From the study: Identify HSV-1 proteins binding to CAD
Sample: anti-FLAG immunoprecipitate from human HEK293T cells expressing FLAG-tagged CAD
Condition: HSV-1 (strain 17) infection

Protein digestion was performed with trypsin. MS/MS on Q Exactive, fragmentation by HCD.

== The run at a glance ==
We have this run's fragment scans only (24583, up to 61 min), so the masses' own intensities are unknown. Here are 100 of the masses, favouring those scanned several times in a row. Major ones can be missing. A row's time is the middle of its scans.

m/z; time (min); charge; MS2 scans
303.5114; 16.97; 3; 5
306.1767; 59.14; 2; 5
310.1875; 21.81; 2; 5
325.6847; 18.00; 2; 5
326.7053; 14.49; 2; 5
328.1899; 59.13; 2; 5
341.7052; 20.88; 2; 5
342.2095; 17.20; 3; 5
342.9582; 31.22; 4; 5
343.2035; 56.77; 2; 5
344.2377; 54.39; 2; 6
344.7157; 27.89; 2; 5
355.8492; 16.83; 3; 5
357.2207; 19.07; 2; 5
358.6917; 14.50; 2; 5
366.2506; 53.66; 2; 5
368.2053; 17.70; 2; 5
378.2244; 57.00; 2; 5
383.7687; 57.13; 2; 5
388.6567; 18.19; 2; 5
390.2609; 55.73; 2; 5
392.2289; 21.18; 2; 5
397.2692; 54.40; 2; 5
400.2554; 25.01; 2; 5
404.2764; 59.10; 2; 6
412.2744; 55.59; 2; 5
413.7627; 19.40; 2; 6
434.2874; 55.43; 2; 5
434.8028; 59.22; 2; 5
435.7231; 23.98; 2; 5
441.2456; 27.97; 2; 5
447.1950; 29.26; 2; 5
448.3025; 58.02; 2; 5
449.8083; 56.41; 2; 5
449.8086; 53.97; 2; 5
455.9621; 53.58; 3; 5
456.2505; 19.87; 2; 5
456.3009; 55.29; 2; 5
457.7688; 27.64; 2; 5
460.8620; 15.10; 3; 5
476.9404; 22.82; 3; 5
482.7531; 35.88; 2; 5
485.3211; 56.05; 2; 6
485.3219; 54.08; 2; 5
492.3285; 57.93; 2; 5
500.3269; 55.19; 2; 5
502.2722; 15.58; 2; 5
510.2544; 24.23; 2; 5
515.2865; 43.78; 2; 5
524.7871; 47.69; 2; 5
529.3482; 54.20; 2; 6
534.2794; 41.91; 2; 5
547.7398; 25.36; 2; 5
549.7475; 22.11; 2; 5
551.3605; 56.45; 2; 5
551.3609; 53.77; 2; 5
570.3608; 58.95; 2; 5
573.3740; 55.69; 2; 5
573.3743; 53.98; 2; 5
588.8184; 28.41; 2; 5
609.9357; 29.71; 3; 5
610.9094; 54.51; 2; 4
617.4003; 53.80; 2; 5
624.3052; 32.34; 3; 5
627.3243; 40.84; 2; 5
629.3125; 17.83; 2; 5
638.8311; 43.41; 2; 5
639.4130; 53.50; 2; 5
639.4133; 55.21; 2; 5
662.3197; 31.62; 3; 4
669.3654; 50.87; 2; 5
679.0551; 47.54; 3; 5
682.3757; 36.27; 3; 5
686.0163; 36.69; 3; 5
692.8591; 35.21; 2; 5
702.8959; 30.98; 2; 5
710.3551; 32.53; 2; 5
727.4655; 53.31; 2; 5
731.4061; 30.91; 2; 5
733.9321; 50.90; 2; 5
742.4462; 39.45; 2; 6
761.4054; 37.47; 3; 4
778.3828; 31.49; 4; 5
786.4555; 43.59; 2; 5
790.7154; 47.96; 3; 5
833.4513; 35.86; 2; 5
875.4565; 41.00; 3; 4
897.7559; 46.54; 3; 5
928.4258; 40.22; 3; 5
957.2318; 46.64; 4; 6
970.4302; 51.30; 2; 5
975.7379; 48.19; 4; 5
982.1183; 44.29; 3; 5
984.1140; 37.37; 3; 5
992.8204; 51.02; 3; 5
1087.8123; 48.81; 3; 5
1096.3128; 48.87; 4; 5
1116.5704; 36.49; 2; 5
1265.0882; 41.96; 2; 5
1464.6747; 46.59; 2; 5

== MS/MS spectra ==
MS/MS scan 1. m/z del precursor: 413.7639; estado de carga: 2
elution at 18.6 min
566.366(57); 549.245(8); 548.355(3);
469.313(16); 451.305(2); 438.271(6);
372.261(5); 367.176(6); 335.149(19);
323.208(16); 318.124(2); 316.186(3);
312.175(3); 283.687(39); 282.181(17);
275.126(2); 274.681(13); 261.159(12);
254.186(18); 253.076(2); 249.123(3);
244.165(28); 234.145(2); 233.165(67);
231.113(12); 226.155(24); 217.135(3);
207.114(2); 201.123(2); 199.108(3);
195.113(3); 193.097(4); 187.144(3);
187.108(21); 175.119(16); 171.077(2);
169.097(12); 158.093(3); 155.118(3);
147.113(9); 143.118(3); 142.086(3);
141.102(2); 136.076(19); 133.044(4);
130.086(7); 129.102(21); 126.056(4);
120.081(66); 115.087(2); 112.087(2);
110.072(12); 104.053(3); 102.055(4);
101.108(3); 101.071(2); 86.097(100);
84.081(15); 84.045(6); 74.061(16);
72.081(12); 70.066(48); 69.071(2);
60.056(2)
Labelled peaks: 147.113: y1 | 244.165: y2 | 372.261: y3 | 469.313: y4 | 566.366: y5 | 283.687: y5^2+ | 261.159: b2 | 129.102: y1-H2O | 130.086: y1-NH3 | 226.155: y2-H2O | 451.305: y4-H2O | 233.165: a2 | 195.113: internal PP | 323.208: internal PPK | 70.066: imm P | 84.081: imm K-NH3 | 86.097: imm L/I | 101.108: imm K | 120.081: imm F
What it could be:
- IFPPKPK (95%)

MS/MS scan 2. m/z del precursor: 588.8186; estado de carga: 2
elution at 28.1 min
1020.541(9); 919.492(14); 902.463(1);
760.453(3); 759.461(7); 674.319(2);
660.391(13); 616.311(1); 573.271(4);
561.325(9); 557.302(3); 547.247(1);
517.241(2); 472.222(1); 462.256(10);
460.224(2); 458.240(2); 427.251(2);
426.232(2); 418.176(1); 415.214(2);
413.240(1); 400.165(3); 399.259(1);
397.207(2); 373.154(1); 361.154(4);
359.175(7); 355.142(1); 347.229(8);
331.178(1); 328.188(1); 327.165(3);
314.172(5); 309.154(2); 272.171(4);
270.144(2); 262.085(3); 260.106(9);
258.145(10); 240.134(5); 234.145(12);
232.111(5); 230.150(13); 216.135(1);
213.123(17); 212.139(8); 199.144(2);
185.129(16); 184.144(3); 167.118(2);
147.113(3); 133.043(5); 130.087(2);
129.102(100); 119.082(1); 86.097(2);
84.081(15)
Labelled peaks: 147.113: y1 | 234.145: y2 | 347.229: y3 | 462.256: y4 | 561.325: y5 | 660.391: y6 | 759.461: y7 | 919.492: y8 | 1020.541: y9 | 258.145: b2 | 418.176: b3 | 517.241: b4 | 616.311: b5 | 130.087: y1-NH3 | 216.135: y2-H2O | 902.463: y8-NH3 | 240.134: b2-H2O | 400.165: b3-H2O | 129.102: a1 | 230.150: a2 | 199.144: internal VV | 232.111: internal C[+57.0215]V-CO | 260.106: internal C[+57.0215]V | 262.085: internal TC[+57.0215] | 314.172: internal VVD | 328.188: internal VDI | 359.175: internal C[+57.0215]VV | 361.154: internal TC[+57.0215]V | 413.240: internal VVVD | 458.240: internal C[+57.0215]VVV | 460.224: internal TC[+57.0215]VV | 84.081: imm K-NH3 | 86.097: imm L/I | 133.043: imm C(cam)
What it could be:
- [+57.0215]-VTC[+57.0215]VVVDISK (85%)
- anything else (15%)

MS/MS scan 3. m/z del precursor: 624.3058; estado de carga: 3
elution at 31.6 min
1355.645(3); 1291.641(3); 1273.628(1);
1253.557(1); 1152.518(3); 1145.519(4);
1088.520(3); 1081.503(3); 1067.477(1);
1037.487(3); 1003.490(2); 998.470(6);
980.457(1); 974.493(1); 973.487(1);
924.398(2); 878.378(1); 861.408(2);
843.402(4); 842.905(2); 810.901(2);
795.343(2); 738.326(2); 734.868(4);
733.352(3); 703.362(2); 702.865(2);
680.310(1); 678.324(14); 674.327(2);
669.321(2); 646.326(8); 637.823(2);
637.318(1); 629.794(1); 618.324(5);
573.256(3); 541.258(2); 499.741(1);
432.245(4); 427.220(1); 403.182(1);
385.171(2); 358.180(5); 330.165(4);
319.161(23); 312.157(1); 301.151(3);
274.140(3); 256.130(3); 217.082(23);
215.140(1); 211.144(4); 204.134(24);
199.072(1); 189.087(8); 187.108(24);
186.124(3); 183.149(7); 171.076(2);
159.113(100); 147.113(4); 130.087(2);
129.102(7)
Labelled peaks: 147.113: y1 | 204.134: y2 | 319.161: y3 | 432.245: y4 | 618.324: y5 | 733.352: y6 | 861.408: y7 | 998.470: y8 | 499.741: y8^2+ | 573.256: y9^2+ | 629.794: y10^2+ | 1355.645: y11 | 678.324: y11^2+ | 734.868: y12^2+ | 842.905: y14^2+ | 187.108: b2 | 274.140: b3 | 403.182: b4 | 129.102: y1-H2O | 130.087: y1-NH3 | 186.124: y2-H2O | 301.151: y5-NH3^2+ | 843.402: y7-H2O | 980.457: y8-H2O | 1081.503: y9-CH4SO | 541.258: y9-CH4SO^2+ | 1291.641: y11-CH4SO | 646.326: y11-CH4SO^2+ | 669.321: y11-H2O^2+ | 702.865: y12-CH4SO^2+ | 810.901: y14-CH4SO^2+ | 256.130: b3-H2O | 385.171: b4-H2O | 159.113: a2 | 183.149: internal LP-CO | 189.087: internal SE-CO | 199.072: internal SE-H2O | 211.144: internal LP | 217.082: internal SE | 312.157: internal SEL-H2O | 330.165: internal SEL | 358.180: internal PIM[+15.9949] | 427.220: internal SELP | 738.326: internal PIM[+15.9949]HQD | 703.362: y12-CH4SO^2+ 13C
What it could be:
- SVSELPIM[+15.9949]HQDWLN[+0.9840]GK (99%)

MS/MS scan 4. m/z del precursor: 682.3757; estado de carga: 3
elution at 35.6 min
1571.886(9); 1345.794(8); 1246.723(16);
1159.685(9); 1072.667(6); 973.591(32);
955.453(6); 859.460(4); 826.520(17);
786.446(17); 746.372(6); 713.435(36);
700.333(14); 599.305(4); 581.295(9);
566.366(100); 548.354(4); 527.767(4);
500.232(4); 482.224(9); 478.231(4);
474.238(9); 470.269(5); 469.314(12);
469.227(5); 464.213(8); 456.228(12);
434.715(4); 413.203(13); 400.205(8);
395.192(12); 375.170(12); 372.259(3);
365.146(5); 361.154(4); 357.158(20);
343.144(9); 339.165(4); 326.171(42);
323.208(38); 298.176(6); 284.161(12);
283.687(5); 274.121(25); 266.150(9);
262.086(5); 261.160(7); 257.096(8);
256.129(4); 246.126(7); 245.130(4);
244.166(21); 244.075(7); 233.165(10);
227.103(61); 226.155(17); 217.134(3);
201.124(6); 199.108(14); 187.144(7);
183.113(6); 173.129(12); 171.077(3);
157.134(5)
Compared with scan 1, the neutral mass is about 1218.59 Da heavier. The peaks in common include that scan's y2, y3, y4, y5 and y5^2+.
Labelled peaks: 244.166: y2 | 372.259: y3 | 469.314: y4 | 566.366: y5 | 283.687: y5^2+ | 713.435: y6 | 826.520: y7 | 973.591: y8 | 1159.685: y10 | 1246.723: y11 | 1345.794: y12 | 1571.886: y14 | 786.446: y14^2+ | 274.121: b2 | 375.170: b3 | 474.238: b4 | 700.333: b6 | 226.155: y2-H2O | 357.158: b3-H2O | 456.228: b4-H2O | 955.453: b9-H2O | 246.126: a2 | 173.129: internal TV-CO | 183.113: internal TV-H2O | 199.108: internal PE-CO | 201.124: internal TV | 217.134: internal FP-CO | 227.103: internal PE | 233.165: internal FI-CO | 244.075: internal C[+57.0215]T-H2O | 245.130: internal FP | 261.160: internal FI | 262.086: internal C[+57.0215]T | 298.176: internal TVP | 323.208: internal PPK | 326.171: internal VPE | 343.144: internal C[+57.0215]TV-H2O | 361.154: internal C[+57.0215]TV | 413.203: internal PEVS | 500.232: internal PEVSS | 599.305: internal PEVSSV
What it could be:
- IC[+57.0215]TVPEVSSVFIFPPKPK (99%)

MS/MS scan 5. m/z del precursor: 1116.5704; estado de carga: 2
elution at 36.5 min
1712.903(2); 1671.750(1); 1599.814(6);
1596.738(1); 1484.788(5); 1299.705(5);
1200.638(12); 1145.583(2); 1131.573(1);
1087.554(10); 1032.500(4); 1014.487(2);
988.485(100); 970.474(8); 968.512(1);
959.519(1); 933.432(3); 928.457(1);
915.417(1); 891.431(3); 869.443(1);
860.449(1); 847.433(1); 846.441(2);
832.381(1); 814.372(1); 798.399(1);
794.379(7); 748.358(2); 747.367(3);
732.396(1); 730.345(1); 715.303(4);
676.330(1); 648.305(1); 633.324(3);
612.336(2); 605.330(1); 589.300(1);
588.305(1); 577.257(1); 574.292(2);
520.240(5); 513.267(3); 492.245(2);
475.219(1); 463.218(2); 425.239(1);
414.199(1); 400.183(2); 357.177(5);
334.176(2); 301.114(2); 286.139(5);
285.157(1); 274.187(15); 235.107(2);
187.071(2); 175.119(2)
Labelled peaks: 175.119: y1 | 274.187: y2 | 574.292: y5 | 794.379: y7 | 891.431: y8 | 988.485: y9 | 1087.554: y10 | 1200.638: y11 | 1299.705: y12 | 1484.788: y14 | 1599.814: y15 | 1712.903: y16 | 187.071: b2 | 286.139: b3 | 357.177: b4 | 520.240: b5 | 633.324: b6 | 748.358: b7 | 933.432: b9 | 1032.500: b10 | 1145.583: b11 | 970.474: y9-H2O | 730.345: b7-H2O | 915.417: b9-H2O | 1014.487: b10-H2O | 492.245: a5 | 605.330: a6 | 235.107: internal AY | 285.157: internal GQV | 301.114: internal DGQ | 334.176: internal VAY | 400.183: internal DGQV | 414.199: internal IDGQ | 463.218: internal EVAY
What it could be:
- GEVAYIDGQVLVPPGYGQDVR (99%)
Source protein: Multifunctional protein CAD (CAD, P27708)

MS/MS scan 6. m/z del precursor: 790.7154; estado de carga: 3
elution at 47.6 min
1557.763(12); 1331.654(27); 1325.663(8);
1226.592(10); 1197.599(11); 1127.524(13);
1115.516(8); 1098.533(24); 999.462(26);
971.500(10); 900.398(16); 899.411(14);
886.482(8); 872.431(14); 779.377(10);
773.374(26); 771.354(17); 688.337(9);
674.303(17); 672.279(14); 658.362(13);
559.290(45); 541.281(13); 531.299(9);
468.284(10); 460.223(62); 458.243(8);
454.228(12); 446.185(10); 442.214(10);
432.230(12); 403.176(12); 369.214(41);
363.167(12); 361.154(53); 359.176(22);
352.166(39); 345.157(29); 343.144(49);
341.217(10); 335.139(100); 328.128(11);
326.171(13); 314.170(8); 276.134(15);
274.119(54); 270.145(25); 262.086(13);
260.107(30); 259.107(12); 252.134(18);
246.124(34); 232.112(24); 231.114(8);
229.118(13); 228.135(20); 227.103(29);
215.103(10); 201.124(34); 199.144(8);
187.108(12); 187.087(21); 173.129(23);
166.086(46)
Labelled peaks: 166.086: y1 | 352.166: y2 | 201.124: b2 | 361.154: b3 | 460.223: b4 | 559.290: b5 | 658.362: b6 | 1331.654: b12 | 779.377: b14^2+ | 1127.524: y19-NH3^2+ | 343.144: b3-H2O | 442.214: b4-H2O | 541.281: b5-H2O | 173.129: a2 | 432.230: a4 | 531.299: a5 | 314.170: internal VVD | 326.171: internal PEV | 345.157: internal QFS-H2O | 359.176: internal C[+57.0215]VV | 363.167: internal QFS | 446.185: internal SKDD | 454.228: internal PEVQ | 458.243: internal C[+57.0215]VVV
What it could be:
- VTC[+57.0215]VVVDISKDDPEVQFSWF (99%)

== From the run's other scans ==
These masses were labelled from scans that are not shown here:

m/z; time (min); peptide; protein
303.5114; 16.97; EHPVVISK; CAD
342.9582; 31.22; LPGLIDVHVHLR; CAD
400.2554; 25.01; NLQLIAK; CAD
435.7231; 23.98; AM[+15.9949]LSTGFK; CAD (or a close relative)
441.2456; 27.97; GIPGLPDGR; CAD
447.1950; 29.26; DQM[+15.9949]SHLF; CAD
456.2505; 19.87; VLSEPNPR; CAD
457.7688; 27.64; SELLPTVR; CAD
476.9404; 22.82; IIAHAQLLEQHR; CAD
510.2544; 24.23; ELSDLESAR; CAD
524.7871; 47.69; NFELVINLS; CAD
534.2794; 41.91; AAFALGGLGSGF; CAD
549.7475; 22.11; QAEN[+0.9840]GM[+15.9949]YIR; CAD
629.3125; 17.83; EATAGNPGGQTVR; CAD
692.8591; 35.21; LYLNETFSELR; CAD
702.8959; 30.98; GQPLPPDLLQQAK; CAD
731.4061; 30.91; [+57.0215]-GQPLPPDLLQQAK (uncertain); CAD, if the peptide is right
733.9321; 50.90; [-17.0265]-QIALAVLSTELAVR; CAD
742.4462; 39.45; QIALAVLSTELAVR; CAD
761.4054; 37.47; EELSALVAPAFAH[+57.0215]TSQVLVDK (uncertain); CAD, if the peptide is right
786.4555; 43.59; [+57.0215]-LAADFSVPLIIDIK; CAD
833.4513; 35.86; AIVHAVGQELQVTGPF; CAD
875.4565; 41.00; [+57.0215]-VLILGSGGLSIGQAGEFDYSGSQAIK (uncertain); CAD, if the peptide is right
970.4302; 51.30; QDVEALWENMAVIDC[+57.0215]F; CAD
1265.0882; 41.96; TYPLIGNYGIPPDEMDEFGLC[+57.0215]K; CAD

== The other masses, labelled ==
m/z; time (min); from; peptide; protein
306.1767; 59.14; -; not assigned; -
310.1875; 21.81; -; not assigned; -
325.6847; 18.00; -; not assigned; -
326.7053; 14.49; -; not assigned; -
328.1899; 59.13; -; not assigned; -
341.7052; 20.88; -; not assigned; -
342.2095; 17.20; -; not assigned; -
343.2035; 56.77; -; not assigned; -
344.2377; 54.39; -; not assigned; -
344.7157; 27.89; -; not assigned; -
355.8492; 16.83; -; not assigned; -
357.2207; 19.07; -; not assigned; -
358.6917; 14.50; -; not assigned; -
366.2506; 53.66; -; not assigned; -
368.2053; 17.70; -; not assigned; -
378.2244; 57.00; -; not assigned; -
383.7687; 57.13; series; probably a PEG-type polymer or detergent, one of a series 44.026 Da apart in neutral mass; -
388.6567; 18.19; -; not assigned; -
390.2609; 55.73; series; probably a PEG-type polymer or detergent, one of a series 44.026 Da apart in neutral mass; -
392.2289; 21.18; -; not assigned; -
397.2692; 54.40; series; probably a PEG-type polymer or detergent, one of a series 44.026 Da apart in neutral mass; -
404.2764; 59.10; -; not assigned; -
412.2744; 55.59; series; probably a PEG-type polymer or detergent, one of a series 44.026 Da apart in neutral mass; -
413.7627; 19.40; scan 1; IFPPKPK; -
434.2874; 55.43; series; probably a PEG-type polymer or detergent, one of a series 44.026 Da apart in neutral mass; -
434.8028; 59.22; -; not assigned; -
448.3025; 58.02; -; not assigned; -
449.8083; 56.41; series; probably a PEG-type polymer or detergent, one of a series 44.026 Da apart in neutral mass; -
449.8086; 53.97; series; probably a PEG-type polymer or detergent, one of a series 44.026 Da apart in neutral mass; -
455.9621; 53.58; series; probably a PEG-type polymer or detergent, one of a series 44.026 Da apart in neutral mass; -
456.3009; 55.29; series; probably a PEG-type polymer or detergent, one of a series 44.026 Da apart in neutral mass; -
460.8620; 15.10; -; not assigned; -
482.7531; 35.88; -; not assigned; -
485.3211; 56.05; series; probably a PEG-type polymer or detergent, one of a series 44.026 Da apart in neutral mass; -
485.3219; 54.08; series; probably a PEG-type polymer or detergent, one of a series 44.026 Da apart in neutral mass; -
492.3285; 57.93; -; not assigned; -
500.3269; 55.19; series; probably a PEG-type polymer or detergent, one of a series 44.026 Da apart in neutral mass; -
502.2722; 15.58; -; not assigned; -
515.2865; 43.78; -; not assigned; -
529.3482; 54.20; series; probably a PEG-type polymer or detergent, one of a series 44.026 Da apart in neutral mass; -
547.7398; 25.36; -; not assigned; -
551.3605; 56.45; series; probably a PEG-type polymer or detergent, one of a series 44.026 Da apart in neutral mass; -
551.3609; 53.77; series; probably a PEG-type polymer or detergent, one of a series 44.026 Da apart in neutral mass; -
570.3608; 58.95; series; probably a PEG-type polymer or detergent, one of a series 44.026 Da apart in neutral mass; -
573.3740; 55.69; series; probably a PEG-type polymer or detergent, one of a series 44.026 Da apart in neutral mass; -
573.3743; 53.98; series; probably a PEG-type polymer or detergent, one of a series 44.026 Da apart in neutral mass; -
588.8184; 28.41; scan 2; [+57.0215]-VTC[+57.0215]VVVDISK; -
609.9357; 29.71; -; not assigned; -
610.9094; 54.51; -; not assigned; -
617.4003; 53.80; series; probably a PEG-type polymer or detergent, one of a series 44.026 Da apart in neutral mass; -
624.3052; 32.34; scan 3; SVSELPIM[+15.9949]HQDWLN[+0.9840]GK; -
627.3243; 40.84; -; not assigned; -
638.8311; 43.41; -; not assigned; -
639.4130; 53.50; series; probably a PEG-type polymer or detergent, one of a series 44.026 Da apart in neutral mass; -
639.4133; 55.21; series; probably a PEG-type polymer or detergent, one of a series 44.026 Da apart in neutral mass; -
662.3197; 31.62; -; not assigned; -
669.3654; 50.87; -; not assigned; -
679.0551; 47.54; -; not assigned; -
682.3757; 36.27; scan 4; IC[+57.0215]TVPEVSSVFIFPPKPK; -
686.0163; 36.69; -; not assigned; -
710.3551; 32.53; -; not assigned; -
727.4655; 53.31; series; probably a PEG-type polymer or detergent, one of a series 44.026 Da apart in neutral mass; -
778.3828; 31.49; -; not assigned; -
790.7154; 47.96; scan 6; VTC[+57.0215]VVVDISKDDPEVQFSWF; -
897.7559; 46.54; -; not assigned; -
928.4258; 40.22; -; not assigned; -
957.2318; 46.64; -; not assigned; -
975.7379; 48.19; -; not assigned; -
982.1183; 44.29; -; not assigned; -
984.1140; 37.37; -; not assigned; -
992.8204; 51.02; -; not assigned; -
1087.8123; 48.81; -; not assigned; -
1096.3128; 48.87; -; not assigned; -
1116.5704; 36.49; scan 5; GEVAYIDGQVLVPPGYGQDVR; CAD
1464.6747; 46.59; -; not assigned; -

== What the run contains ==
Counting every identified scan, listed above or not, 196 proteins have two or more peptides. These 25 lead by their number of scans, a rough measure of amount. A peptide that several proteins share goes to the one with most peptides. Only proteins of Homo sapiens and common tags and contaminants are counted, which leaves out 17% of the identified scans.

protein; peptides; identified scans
Multifunctional protein CAD (CAD, P27708); 587; 2848
Tubulin beta chain (TUBB, P07437); 55; 117
Tubulin alpha-1B chain (TUBA1B, P68363) (or a close relative); 57; 108
Heat shock cognate 71 kDa protein (HSPA8, P11142); 37; 53
Protein arginine N-methyltransferase 5 (PRMT5, O14744); 37; 49
Trypsin (P00761, Sus scrofa), a common contaminant; 30; 49
Heat shock 70 kDa protein 1A (HSPA1A, P0DMV8); 26; 34
ADP/ATP translocase 2 (SLC25A5, P05141); 20; 28
Actin, cytoplasmic 2 (ACTG1, P63261); 19; 23
Putative RNA-binding protein Luc7-like 2 (LUC7L2, Q9Y383); 17; 21
Elongation factor 1-alpha 1 (EEF1A1, P68104) (or a close relative); 16; 19
Zinc finger Ran-binding domain-containing protein 2 (ZRANB2, O95218); 17; 18
Glyceraldehyde-3-phosphate dehydrogenase (GAPDH, P04406); 16; 16
Small ribosomal subunit protein RACK1 (RACK1, P63244); 16; 16
Methylosome protein WDR77 (WDR77, Q9BQA1); 11; 16
Keratin, type II cytoskeletal 1 (KRT1, P04264), a common contaminant; 15; 15
Serine/threonine-protein kinase 38 (STK38, Q15208); 13; 14
Small ribosomal subunit protein uS3 (RPS3, P23396); 13; 13
Elongation factor Tu, mitochondrial (TUFM, P49411); 12; 13
Serine/arginine-rich splicing factor 2 (SRSF2, Q01130); 9; 13
Transcription intermediary factor 1-beta (TRIM28, Q13263); 12; 12
Stress-70 protein, mitochondrial (HSPA9, P38646); 11; 12
DnaJ homolog subfamily A member 1 (DNAJA1, P31689); 9; 11
Heat shock protein HSP 90-beta (HSP90AB1, P08238); 10; 10
Kinesin-like protein KIF11 (KIF11, P52732); 10; 10